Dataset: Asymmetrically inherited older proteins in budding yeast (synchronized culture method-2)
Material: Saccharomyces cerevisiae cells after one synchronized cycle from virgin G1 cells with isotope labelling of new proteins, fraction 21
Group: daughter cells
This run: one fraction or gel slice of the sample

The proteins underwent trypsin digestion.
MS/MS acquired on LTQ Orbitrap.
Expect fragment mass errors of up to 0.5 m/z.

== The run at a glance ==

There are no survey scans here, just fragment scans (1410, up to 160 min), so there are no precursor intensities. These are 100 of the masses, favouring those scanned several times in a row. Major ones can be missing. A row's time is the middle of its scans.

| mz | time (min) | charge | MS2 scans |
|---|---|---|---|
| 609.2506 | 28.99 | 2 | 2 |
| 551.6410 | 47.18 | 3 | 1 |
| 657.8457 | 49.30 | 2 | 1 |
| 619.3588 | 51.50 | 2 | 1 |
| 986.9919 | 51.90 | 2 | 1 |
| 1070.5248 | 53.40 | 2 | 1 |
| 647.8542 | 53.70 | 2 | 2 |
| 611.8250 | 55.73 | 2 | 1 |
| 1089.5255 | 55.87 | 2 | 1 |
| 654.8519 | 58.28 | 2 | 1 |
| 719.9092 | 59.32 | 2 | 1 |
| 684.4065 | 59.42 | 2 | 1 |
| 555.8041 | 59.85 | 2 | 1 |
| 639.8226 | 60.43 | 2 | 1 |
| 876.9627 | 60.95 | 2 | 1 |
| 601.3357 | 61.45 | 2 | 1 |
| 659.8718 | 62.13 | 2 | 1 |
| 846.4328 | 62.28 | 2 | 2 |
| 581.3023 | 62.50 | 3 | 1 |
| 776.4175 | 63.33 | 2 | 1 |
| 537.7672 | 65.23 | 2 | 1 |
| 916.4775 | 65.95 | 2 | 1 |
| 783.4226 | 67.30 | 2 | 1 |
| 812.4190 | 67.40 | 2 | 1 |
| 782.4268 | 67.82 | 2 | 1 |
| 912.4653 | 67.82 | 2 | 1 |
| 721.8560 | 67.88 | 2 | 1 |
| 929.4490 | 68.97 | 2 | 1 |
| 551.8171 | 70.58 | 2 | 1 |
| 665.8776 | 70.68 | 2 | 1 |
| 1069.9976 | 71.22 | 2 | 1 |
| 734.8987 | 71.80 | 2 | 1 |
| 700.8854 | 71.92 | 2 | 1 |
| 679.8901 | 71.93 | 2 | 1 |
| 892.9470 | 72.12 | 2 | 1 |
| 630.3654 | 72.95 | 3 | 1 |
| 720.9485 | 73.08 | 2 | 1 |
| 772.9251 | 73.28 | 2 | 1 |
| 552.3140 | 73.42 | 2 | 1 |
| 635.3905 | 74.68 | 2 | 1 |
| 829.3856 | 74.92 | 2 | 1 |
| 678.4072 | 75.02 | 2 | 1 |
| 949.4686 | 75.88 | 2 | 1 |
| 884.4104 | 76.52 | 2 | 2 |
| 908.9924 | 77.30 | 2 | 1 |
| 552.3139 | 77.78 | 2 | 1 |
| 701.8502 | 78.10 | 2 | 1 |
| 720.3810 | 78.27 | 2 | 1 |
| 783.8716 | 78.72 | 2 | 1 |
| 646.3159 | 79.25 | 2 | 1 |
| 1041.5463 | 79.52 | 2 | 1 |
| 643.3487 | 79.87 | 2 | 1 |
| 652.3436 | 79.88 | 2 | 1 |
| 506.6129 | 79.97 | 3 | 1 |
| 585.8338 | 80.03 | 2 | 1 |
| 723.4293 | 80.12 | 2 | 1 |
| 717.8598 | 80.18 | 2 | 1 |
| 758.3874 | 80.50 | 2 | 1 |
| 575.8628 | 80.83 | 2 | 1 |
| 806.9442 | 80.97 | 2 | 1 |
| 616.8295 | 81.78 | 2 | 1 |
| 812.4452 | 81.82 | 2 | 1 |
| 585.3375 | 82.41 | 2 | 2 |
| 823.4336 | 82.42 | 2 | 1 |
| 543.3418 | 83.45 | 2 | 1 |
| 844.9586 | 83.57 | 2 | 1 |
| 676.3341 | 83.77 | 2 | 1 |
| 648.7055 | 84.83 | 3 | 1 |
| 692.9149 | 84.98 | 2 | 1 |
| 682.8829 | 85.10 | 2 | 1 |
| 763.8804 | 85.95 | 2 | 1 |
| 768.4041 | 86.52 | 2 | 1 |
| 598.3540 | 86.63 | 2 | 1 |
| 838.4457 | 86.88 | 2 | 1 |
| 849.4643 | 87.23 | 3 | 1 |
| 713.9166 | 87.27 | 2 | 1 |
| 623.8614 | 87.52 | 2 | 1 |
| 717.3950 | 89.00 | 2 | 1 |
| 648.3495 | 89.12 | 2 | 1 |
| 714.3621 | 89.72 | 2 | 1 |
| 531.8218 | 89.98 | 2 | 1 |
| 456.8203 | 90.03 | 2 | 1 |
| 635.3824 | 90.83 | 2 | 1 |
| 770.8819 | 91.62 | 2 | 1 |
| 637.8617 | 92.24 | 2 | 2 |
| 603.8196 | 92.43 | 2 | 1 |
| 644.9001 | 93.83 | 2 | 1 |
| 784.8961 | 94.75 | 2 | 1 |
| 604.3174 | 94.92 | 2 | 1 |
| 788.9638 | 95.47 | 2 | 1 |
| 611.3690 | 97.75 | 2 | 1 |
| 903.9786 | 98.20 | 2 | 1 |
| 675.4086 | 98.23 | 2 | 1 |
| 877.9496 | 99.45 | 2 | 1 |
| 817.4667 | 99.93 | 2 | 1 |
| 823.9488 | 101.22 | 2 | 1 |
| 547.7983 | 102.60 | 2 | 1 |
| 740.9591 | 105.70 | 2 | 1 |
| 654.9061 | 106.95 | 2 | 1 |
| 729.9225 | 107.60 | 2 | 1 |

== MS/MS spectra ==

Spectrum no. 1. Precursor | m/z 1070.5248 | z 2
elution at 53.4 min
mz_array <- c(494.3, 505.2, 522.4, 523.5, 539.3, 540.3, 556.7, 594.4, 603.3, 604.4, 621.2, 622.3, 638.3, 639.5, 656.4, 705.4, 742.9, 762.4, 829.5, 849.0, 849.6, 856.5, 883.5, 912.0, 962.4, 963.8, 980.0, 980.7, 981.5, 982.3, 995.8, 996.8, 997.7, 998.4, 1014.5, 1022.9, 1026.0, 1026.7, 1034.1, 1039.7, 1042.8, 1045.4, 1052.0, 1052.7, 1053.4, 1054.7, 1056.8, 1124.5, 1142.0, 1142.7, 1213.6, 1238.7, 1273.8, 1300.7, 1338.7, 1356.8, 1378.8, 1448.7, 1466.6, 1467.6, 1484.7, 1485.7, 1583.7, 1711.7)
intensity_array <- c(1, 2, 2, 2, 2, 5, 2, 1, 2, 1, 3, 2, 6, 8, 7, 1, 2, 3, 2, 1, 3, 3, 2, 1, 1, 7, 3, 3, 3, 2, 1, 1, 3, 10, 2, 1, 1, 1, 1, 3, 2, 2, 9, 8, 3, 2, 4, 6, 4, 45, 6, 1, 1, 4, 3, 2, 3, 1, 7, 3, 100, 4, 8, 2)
Leading candidate: NVSQGAVPSSAPPVSGGNYSHK (prob. 99%)
Protein: Exocyst complex component SEC3 (SEC3, P33332)
Fragment ions: 762.4 y_7, 849.6 y_8, 1142.7 y_11, 1213.6 y_12, 1300.7 y_13, 1484.7 y_15, 1583.7 y_16, 856.5 y_18++, 656.4 b_7, 998.4 b_11, 1378.8 b_15, 1124.5 y_11-H2O, 1466.6 y_15-H2O, 540.3 b_6-NH3, 638.3 b_7-H2O, 639.5 b_7-NH3, 981.5 b_11-NH3, 982.3 b_11-NH3 13C, 1485.7 y_15 13C

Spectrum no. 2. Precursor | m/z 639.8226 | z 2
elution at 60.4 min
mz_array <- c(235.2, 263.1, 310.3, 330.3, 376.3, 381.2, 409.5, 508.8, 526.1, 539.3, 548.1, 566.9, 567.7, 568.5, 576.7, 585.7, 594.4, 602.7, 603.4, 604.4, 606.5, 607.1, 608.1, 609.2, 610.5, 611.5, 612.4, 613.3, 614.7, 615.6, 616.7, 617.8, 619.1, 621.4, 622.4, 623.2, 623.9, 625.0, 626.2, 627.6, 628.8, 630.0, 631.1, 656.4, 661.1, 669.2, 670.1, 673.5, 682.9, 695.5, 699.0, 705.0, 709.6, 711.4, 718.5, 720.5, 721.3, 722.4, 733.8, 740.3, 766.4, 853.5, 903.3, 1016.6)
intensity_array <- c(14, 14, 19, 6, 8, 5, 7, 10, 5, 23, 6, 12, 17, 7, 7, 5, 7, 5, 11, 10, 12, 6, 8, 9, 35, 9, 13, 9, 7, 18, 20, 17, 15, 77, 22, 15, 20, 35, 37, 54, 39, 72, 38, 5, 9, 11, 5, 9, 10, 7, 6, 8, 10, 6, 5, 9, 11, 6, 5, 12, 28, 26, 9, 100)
Leading candidate: YVYSGVAYSAAK (prob. 99%)
Protein: Thymidylate kinase (CDC8, P00572)
Fragment ions: 376.3 y_4, 539.3 y_5, 610.5 y_6, 766.4 y_8, 853.5 y_9, 1016.6 y_10, 508.8 y_10++, 263.1 b_2, 669.2 b_6, 740.3 b_7, 903.3 b_8, 235.2 a_2, 611.5 y_6 13C, 670.1 b_6 13C

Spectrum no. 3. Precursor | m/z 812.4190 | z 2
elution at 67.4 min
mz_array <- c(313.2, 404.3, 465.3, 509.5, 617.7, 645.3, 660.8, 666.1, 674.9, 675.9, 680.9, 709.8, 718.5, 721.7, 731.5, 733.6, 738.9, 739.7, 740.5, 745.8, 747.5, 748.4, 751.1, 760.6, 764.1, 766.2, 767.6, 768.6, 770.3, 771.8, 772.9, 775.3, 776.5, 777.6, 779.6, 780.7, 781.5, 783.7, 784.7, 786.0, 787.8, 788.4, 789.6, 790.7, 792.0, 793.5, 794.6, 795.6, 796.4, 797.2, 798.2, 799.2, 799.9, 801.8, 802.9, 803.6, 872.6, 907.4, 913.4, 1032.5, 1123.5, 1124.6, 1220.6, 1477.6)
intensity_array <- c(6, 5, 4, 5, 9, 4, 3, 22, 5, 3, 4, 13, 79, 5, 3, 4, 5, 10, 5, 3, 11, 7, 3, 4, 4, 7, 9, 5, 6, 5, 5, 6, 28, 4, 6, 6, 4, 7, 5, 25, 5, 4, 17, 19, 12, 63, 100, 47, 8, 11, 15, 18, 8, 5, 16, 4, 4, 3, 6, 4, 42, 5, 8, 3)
Leading candidate: STPSQPIHC(+57.02)IVWAK (prob. 98%)
Protein: Ubiquitin-activating enzyme E1-like (UBA2, P52488)
Fragment ions: 404.3 y_3, 776.5 y_6, 913.4 y_7, 1123.5 y_9, 718.5 y_12++, 1220.6 b_11, 1477.6 b_13, 739.7 b_13++, 777.6 y_6 13C, 1124.6 y_9 13C

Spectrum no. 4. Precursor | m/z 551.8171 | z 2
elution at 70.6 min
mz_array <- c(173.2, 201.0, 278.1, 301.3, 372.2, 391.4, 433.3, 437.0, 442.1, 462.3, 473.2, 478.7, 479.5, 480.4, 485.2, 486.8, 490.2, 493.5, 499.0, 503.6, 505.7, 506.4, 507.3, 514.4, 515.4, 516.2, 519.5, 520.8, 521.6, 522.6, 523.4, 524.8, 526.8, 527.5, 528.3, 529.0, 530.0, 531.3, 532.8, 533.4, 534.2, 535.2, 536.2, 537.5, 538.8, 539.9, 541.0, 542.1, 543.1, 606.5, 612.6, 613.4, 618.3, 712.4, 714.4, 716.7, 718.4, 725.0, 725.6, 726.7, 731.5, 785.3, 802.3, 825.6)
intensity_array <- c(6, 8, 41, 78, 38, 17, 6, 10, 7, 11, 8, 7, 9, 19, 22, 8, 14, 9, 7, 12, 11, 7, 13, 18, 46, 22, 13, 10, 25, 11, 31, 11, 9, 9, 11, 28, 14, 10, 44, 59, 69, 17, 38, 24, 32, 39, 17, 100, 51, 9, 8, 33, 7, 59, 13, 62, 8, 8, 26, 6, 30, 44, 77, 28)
Leading candidate: YNIVQLAPGK (prob. 99%)
Protein: Guanine nucleotide exchange factor SRM1 (SRM1, P21827)
Fragment ions: 301.3 y_3, 372.2 y_4, 485.2 y_5, 613.4 y_6, 712.4 y_7, 825.6 y_8, 278.1 b_2, 391.4 b_3, 490.2 b_4, 618.3 b_5, 731.5 b_6, 473.2 b_4-NH3, 714.4 b_6-NH3, 462.3 a_4

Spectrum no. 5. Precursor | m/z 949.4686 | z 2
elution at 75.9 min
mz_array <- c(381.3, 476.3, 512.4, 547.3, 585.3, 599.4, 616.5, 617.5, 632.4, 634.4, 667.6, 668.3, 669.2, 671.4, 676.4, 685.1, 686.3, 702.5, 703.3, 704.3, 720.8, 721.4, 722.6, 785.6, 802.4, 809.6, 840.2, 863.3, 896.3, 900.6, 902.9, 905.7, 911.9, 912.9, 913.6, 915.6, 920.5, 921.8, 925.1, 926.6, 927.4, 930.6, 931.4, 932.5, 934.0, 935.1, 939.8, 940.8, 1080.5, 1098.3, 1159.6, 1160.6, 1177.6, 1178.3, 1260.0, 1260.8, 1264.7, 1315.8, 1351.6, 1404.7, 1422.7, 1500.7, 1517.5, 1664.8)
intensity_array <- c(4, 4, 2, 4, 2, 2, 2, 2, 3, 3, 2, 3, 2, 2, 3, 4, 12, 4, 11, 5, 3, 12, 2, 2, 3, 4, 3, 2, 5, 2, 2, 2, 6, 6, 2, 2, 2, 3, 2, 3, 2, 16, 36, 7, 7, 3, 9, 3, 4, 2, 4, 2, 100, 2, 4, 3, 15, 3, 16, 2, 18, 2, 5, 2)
Leading candidate: FTNIASSPPSSSNNIFSK (prob. 99%)
Protein: Phospholipid-transporting ATPase NEO1 (NEO1, P40527)
Fragment ions: 381.3 y_3, 809.6 y_7, 896.3 y_8, 1080.5 y_10, 1177.6 y_11, 1264.7 y_12, 1351.6 y_13, 676.4 y_13++, 1422.7 y_14, 547.3 b_5, 634.4 b_6, 721.4 b_7, 915.6 b_9, 1664.8 b_16, 703.3 b_7-H2O, 1500.7 b_15-NH3, 722.6 b_7 13C

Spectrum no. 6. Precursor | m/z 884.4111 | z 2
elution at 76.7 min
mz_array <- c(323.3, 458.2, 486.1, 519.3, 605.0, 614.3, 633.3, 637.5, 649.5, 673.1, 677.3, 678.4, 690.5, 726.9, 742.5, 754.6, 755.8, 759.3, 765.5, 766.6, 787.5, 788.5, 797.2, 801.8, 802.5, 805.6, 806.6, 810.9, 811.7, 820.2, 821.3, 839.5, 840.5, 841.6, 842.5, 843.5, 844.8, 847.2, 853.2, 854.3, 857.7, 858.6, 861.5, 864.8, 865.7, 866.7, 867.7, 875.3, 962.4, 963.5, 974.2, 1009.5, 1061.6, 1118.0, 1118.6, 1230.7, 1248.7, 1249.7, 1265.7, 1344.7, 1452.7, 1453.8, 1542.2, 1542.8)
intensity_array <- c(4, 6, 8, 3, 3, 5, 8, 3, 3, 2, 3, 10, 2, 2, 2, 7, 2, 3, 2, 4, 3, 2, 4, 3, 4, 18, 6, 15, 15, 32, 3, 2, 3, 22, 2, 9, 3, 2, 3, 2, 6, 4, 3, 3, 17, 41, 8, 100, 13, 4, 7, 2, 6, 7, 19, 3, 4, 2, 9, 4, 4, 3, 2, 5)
Leading candidate: QPNYFGSMTQC(+57.02)STLK(+6.02) (prob. 99%)
Protein: Inositol-3-phosphate synthase (INO1, P11986)
Fragment ions: 614.3 y_5, 742.5 y_6, 843.5 y_7, 1061.6 y_9, 1118.6 y_10, 1265.7 y_11, 1542.8 y_13, 820.2 y_14++, 1248.7 y_11-NH3, 811.7 y_14-H2O++, 323.3 b_3-NH3, 690.5 b_6-NH3, 1009.5 b_9-NH3, 875.3 parent-H2O++, 1249.7 y_11-NH3 13C

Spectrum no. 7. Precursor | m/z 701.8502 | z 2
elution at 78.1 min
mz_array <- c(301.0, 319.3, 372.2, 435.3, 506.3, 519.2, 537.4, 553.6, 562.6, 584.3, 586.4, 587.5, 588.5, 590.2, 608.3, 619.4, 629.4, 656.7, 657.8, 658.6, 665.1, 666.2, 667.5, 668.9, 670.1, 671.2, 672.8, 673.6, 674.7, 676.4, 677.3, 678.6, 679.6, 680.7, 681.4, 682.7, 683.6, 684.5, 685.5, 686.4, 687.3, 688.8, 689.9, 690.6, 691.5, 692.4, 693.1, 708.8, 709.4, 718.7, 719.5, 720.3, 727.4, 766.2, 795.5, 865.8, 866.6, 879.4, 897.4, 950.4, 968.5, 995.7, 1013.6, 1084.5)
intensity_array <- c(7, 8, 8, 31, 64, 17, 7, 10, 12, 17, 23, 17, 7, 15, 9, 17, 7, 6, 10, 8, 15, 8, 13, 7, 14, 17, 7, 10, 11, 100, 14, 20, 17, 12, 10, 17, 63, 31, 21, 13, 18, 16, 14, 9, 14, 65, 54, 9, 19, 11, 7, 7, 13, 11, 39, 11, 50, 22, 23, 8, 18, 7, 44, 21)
Leading candidate: C(+57.02)GTAFALGIAC(+57.02)AGK(+6.02) (prob. 75%)
Protein: 26S proteasome regulatory subunit RPN2 (RPN2, P32565), if the peptide is right
Fragment ions: 795.5 y_8, 866.6 y_9, 1013.6 y_10, 1084.5 y_11, 319.3 b_3, 537.4 b_5, 608.3 b_6, 995.7 y_10-H2O, 301.0 b_3-H2O, 372.2 b_4-H2O, 519.2 b_5-H2O, 590.2 b_6-H2O, 692.4 parent-H2O++

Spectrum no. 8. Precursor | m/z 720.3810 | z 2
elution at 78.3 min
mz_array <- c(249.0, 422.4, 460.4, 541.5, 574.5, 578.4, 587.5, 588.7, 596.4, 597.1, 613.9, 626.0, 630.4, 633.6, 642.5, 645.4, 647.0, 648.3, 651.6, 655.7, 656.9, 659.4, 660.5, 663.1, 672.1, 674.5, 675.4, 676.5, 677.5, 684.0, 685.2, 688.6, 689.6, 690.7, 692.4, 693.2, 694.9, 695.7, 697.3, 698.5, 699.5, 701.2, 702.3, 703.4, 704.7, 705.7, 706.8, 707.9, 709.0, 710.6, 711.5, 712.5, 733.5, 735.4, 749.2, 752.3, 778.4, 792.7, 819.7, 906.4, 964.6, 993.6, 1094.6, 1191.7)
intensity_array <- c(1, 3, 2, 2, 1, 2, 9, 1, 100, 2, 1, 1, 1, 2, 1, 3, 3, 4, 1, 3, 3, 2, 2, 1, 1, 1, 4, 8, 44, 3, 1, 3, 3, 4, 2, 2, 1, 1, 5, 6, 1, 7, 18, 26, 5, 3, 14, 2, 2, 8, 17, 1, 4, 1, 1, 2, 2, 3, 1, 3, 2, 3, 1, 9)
Leading candidate: FTPTSNFGQSIIK (prob. 99%)
Protein: EH domain-containing and endocytosis protein 1 (EDE1, P34216)
Fragment ions: 460.4 y_4, 645.4 y_6, 906.4 y_8, 993.6 y_9, 1191.7 y_11, 596.4 y_11++, 647.0 y_12++, 648.3 b_6, 587.5 y_11-H2O++, 711.5 parent-H2O++

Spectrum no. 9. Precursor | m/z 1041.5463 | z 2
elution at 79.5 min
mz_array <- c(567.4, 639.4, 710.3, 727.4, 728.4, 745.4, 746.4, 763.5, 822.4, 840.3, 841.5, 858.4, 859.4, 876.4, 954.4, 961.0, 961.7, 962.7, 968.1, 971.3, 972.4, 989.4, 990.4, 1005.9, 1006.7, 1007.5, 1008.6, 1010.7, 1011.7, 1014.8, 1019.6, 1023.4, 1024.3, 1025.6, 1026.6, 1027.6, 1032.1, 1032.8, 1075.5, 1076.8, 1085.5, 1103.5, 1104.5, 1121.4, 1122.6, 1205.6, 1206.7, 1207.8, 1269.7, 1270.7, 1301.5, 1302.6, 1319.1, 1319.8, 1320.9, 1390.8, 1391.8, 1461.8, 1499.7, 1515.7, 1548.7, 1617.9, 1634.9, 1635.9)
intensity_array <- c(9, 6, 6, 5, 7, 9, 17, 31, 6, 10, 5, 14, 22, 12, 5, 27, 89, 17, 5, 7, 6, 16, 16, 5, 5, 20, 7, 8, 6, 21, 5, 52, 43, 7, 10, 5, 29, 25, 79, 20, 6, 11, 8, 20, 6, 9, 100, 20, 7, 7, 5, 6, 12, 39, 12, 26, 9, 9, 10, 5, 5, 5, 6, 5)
Leading candidate: QGSSSSSAAIMNPTPVLTVTK(+6.02) (prob. 99%)
Protein: Serine/threonine-protein phosphatase 2A 56 kDa regulatory subunit delta isoform (RTS1, P38903)
Fragment ions: 567.4 y_5, 763.5 y_7, 961.7 y_9, 1075.5 y_10, 1206.7 y_11, 1319.8 y_12, 1390.8 y_13, 1461.8 y_14, 876.4 b_10, 1007.5 b_11, 1121.4 b_12, 1515.7 b_16, 1617.9 y_16-H2O, 745.4 b_9-H2O, 746.4 b_9-NH3, 858.4 b_10-H2O, 859.4 b_10-NH3, 989.4 b_11-H2O, 1103.5 b_12-H2O, 1302.6 b_14-NH3, 1032.8 parent-H2O++, 962.7 y_9 13C, 1008.6 b_11 13C, 1122.6 b_12 13C, 1207.8 y_11 13C, 1320.9 y_12 13C, 1391.8 y_13 13C

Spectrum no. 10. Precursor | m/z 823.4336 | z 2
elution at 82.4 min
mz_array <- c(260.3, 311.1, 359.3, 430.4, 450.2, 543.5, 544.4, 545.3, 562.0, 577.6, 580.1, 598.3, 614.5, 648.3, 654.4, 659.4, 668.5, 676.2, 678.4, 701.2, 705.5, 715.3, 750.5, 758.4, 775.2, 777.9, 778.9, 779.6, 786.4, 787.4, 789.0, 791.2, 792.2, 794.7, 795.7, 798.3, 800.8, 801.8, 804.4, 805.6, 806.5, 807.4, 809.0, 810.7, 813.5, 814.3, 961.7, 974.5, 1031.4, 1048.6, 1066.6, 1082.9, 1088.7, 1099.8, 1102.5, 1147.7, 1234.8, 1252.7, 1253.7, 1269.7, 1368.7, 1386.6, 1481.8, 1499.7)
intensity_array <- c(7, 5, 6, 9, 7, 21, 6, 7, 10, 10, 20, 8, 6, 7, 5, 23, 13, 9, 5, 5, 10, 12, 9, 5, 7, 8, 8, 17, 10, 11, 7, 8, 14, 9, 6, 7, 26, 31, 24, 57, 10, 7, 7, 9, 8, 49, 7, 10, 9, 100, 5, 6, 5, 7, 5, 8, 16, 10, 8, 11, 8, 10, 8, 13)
Leading candidate: YFTSVSQQQFAVIK (prob. 99%)
Protein: Protein ARG5,6, mitochondrial (ARG5,6, Q01217)
Fragment ions: 260.3 y_2, 359.3 y_3, 430.4 y_4, 577.6 y_5, 705.5 y_6, 961.7 y_8, 1048.6 y_9, 1147.7 y_10, 1234.8 y_11, 668.5 y_12++, 311.1 b_2, 598.3 b_5, 813.5 b_7, 1386.6 b_12, 1499.7 b_13, 659.4 y_12-H2O++, 580.1 b_5-H2O, 1269.7 b_11-H2O, 1368.7 b_12-H2O, 1481.8 b_13-H2O, 814.3 parent-H2O++

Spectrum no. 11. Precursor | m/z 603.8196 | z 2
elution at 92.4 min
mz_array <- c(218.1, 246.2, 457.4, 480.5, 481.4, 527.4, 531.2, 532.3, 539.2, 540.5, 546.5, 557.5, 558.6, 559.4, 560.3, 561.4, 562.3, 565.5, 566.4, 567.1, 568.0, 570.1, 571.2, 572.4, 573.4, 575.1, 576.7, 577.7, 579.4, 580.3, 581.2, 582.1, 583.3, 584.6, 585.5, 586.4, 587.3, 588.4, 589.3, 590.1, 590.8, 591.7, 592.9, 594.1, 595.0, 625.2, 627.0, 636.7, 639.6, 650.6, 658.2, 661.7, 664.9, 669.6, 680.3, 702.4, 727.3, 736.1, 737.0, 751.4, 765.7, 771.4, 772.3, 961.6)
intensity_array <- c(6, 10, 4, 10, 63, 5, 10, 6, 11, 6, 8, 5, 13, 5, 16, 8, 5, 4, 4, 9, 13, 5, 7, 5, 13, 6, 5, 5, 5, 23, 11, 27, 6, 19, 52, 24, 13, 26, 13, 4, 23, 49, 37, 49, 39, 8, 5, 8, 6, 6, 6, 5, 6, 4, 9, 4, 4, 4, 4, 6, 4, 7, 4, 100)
Leading candidate: NMPIASIFGTR (prob. 95%)
Protein: Uncharacterized protein YOR385W (YOR385W, Q08909)
Fragment ions: 480.5 y_4, 680.3 y_6, 751.4 y_7, 961.6 y_9, 481.4 y_9++, 246.2 b_2, 527.4 b_5, 727.3 b_7, 218.1 a_2

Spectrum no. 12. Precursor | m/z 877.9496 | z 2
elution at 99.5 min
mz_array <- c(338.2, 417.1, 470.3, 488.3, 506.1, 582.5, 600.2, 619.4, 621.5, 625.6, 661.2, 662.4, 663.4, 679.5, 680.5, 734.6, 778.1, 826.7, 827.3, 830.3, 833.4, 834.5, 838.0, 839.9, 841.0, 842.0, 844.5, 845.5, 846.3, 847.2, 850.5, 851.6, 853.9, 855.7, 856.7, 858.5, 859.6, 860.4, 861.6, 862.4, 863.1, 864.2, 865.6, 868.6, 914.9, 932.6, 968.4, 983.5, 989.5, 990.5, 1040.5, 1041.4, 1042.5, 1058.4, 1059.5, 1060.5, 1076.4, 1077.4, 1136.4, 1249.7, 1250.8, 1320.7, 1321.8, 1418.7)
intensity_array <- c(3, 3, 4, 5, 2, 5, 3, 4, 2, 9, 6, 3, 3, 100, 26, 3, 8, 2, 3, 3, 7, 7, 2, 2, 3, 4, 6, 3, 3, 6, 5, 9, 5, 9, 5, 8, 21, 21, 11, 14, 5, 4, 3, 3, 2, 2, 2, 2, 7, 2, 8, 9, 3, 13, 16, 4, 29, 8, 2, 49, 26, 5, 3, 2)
Leading candidate: SLSFAPYNPVPPFYR (prob. 99%)
Protein: Clustered mitochondria protein 1 (CLU1, Q03690)
Fragment ions: 338.2 y_2, 679.5 y_5, 989.5 y_8, 1249.7 y_10, 625.6 y_10++, 1320.7 y_11, 734.6 y_12++, 834.5 y_14++, 1076.4 b_10, 662.4 y_5-NH3, 858.5 y_7-NH3, 417.1 b_4-H2O, 488.3 b_5-H2O, 862.4 b_8-H2O, 1058.4 b_10-H2O, 1059.5 b_10-NH3, 680.5 y_5 13C, 990.5 y_8 13C, 1060.5 b_10-NH3 13C, 1077.4 b_10 13C, 1250.8 y_10 13C, 1321.8 y_11 13C

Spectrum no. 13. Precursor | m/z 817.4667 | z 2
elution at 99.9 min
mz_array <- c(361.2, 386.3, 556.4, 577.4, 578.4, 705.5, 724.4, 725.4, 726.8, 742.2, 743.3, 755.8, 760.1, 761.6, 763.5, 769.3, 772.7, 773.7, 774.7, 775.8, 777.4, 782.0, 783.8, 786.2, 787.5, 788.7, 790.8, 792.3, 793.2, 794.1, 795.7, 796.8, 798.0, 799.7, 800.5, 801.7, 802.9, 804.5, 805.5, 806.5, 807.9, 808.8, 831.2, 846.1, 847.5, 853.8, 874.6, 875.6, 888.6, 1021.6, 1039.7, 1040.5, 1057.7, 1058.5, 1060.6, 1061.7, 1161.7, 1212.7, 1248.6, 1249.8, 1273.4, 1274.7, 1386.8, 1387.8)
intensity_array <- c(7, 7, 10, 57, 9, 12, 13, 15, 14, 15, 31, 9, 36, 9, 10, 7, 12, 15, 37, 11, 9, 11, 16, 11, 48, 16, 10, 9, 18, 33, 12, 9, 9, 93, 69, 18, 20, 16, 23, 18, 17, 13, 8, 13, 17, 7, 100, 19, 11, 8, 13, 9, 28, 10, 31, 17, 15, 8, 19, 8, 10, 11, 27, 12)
Leading candidate: SNIASTWSPIPLITK(+6.02) (prob. 99%)
Protein: Cell division control protein 25 (CDC25, P04821)
Fragment ions: 577.4 y_5, 787.5 y_7, 874.6 y_8, 1060.6 y_9, 1161.7 y_10, 1248.6 y_11, 386.3 b_4, 760.1 b_7, 847.5 b_8, 1057.7 b_10, 556.4 b_6-H2O, 742.2 b_7-H2O, 743.3 b_7-NH3, 1039.7 b_10-H2O, 578.4 y_5 13C, 788.7 y_7 13C, 875.6 y_8 13C, 1058.5 b_10 13C, 1061.7 y_9 13C, 1249.8 y_11 13C

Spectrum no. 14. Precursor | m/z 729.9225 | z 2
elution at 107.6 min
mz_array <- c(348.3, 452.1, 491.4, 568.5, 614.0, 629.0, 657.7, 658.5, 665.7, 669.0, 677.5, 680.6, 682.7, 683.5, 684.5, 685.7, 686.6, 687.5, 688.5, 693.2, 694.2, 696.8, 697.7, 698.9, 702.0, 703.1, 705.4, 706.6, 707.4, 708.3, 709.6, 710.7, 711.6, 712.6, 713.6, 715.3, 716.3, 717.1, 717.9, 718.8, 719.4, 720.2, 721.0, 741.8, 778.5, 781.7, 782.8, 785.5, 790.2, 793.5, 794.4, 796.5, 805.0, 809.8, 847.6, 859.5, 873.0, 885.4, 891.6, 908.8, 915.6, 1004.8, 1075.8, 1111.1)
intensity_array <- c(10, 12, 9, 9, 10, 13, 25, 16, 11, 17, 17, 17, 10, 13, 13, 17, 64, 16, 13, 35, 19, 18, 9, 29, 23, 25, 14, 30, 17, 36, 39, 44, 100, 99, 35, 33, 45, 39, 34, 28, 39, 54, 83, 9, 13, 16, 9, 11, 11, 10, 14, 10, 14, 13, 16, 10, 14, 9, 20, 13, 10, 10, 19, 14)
Leading candidate: QAAIALLTMVVNSK (prob. 90%)
Protein: Nuclear cap-binding protein complex subunit 1 (STO1, P34160)
Fragment ions: 348.3 y_3, 677.5 y_6, 778.5 y_7, 891.6 y_8, 1004.8 y_9, 1075.8 y_10, 568.5 b_6, 721.0 parent-H2O++

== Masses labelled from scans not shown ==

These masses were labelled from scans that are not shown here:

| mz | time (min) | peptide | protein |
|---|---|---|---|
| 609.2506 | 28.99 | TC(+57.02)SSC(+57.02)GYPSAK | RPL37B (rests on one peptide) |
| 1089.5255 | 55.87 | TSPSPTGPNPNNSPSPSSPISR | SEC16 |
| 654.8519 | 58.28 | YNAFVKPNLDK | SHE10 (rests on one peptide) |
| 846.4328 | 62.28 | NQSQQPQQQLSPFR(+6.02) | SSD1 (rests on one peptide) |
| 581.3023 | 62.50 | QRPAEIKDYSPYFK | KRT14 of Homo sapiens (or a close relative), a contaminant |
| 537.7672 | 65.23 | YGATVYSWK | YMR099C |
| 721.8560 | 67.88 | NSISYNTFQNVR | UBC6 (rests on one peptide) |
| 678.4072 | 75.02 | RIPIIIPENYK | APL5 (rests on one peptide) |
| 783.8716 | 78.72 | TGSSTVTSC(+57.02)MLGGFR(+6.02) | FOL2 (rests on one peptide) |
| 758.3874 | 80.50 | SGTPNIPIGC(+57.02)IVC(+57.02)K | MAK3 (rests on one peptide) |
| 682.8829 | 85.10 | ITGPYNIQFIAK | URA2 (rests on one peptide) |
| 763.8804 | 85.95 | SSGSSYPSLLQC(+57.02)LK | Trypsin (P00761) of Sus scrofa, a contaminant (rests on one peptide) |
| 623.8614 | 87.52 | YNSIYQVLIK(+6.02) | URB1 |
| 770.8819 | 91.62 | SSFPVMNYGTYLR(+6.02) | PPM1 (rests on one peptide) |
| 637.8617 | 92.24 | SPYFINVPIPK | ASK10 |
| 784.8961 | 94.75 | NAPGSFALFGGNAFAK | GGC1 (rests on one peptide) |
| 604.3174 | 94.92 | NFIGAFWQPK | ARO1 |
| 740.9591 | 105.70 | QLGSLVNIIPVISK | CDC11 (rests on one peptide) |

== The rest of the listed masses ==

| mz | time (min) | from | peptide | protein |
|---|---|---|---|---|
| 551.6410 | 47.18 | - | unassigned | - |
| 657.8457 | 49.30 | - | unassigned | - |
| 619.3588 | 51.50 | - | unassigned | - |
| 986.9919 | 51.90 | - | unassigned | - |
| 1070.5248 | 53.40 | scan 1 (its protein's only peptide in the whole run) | NVSQGAVPSSAPPVSGGNYSHK | SEC3 (rests on one peptide) |
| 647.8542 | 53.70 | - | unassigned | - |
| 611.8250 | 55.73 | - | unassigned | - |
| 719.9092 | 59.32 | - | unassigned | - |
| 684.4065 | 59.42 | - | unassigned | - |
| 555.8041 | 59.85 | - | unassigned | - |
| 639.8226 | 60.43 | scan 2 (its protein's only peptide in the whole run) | YVYSGVAYSAAK | CDC8 (rests on one peptide) |
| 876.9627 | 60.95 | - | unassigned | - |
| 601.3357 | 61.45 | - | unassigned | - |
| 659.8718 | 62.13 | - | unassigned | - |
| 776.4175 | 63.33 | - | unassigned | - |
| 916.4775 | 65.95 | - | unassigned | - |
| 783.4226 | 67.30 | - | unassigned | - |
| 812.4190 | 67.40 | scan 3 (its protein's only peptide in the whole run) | STPSQPIHC(+57.02)IVWAK | UBA2 (rests on one peptide) |
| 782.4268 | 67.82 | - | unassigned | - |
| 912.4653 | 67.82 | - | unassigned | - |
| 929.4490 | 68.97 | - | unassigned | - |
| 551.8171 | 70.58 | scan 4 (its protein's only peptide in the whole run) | YNIVQLAPGK | SRM1 (rests on one peptide) |
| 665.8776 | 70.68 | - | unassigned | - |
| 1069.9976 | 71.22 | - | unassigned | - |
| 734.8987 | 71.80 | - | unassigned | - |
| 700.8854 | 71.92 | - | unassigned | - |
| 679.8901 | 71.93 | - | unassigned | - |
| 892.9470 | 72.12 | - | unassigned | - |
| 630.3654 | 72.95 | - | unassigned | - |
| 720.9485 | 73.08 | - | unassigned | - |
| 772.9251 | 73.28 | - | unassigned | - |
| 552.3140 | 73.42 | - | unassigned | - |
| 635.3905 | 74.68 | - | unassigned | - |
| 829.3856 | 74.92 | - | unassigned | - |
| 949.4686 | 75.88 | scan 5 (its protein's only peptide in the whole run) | FTNIASSPPSSSNNIFSK | NEO1 (rests on one peptide) |
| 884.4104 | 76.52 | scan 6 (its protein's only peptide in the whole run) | QPNYFGSMTQC(+57.02)STLK(+6.02) | INO1 (rests on one peptide) |
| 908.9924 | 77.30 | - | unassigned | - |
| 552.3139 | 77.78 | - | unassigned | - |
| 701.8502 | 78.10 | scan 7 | C(+57.02)GTAFALGIAC(+57.02)AGK(+6.02) (uncertain) | RPN2, if the peptide is right |
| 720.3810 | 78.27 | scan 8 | FTPTSNFGQSIIK | EDE1 |
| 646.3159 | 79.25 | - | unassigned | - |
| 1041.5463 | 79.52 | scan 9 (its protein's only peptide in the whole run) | QGSSSSSAAIMNPTPVLTVTK(+6.02) | RTS1 (rests on one peptide) |
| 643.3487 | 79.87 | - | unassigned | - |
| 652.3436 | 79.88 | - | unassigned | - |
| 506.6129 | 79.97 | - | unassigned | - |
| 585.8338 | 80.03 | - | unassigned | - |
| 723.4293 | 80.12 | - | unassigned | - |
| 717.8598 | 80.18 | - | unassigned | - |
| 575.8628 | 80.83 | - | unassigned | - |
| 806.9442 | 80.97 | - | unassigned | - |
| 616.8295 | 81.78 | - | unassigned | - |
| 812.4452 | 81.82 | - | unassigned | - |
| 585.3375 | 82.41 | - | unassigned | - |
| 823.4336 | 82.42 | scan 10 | YFTSVSQQQFAVIK | ARG5,6 |
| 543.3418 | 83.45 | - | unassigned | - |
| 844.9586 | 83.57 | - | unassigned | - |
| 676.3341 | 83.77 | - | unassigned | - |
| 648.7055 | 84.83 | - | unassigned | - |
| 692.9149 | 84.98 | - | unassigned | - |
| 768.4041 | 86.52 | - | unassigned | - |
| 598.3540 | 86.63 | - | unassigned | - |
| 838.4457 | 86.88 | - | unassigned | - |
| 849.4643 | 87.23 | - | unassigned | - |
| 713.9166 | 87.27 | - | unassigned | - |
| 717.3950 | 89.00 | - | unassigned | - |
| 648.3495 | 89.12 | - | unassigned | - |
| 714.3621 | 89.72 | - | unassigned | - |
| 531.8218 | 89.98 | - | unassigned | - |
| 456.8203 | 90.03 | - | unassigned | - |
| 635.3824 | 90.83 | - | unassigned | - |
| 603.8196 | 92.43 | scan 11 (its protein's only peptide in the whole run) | NMPIASIFGTR | YOR385W (rests on one peptide) |
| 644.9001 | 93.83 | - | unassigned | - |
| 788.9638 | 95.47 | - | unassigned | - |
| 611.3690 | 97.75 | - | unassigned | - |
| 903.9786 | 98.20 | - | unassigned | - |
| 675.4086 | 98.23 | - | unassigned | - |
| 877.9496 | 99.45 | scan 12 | SLSFAPYNPVPPFYR | CLU1 |
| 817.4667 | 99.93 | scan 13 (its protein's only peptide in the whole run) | SNIASTWSPIPLITK(+6.02) | CDC25 (rests on one peptide) |
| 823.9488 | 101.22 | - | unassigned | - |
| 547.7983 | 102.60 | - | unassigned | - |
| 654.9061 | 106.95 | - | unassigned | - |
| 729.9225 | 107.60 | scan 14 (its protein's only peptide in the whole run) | QAAIALLTMVVNSK | STO1 (rests on one peptide) |

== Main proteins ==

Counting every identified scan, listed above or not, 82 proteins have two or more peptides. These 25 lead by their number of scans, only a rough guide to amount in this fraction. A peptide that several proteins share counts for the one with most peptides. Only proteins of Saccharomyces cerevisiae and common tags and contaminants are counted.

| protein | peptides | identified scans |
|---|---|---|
| Pyruvate decarboxylase isozyme 1 (PDC1, P06169) | 4 | 39 |
| Fructose-bisphosphate aldolase (FBA1, P14540) | 2 | 29 |
| Keratin, type II cytoskeletal 1 (KRT1, P04264, Homo sapiens), a common contaminant | 6 | 8 |
| Bifunctional purine biosynthesis protein ADE17 (ADE17, P38009) | 5 | 7 |
| Non-selective voltage-gated ion channel 1 (POR1, P04840) | 3 | 6 |
| Large ribosomal subunit protein uL11A (RPL12A, P0CX53) | 2 | 6 |
| Large ribosomal subunit protein uL4A (RPL4A, P10664) | 4 | 5 |
| Fatty acid synthase subunit beta (FAS1, P07149) | 4 | 5 |
| Polyadenylate-binding protein, cytoplasmic and nuclear (PAB1, P04147) | 2 | 5 |
| Nucleoporin NSP1 (NSP1, P14907) | 4 | 4 |
| Nucleoporin NUP2 (NUP2, P32499) | 4 | 4 |
| Pentafunctional AROM polypeptide (ARO1, P08566) | 3 | 4 |
| Cysteine--tRNA ligase (YNL247W, P53852) | 3 | 4 |
| Transcriptional modulator WTM1 (WTM1, Q12363) | 3 | 4 |
| Eukaryotic translation initiation factor 3 subunit A (RPG1, P38249) | 2 | 4 |
| Elongation factor 3A (YEF3, P16521) | 2 | 4 |
| Nucleolar pre-ribosomal-associated protein 1 (URB1, P34241) | 2 | 4 |
| Acetyl-CoA carboxylase (ACC1, Q00955) | 3 | 3 |
| EH domain-containing and endocytosis protein 1 (EDE1, P34216) | 3 | 3 |
| Protein transport protein SEC23 (SEC23, P15303) | 3 | 3 |
| Tryptophan synthase (TRP5, P00931) | 3 | 3 |
| 5-methyltetrahydropteroyltriglutamate--homocysteine methyltransferase (MET6, P05694) | 3 | 3 |
| Isoleucine--tRNA ligase, cytoplasmic (ILS1, P09436) | 3 | 3 |
| Cell division control protein 48 (CDC48, P25694) | 3 | 3 |
| Protein MLP1 (MLP1, Q02455) | 3 | 3 |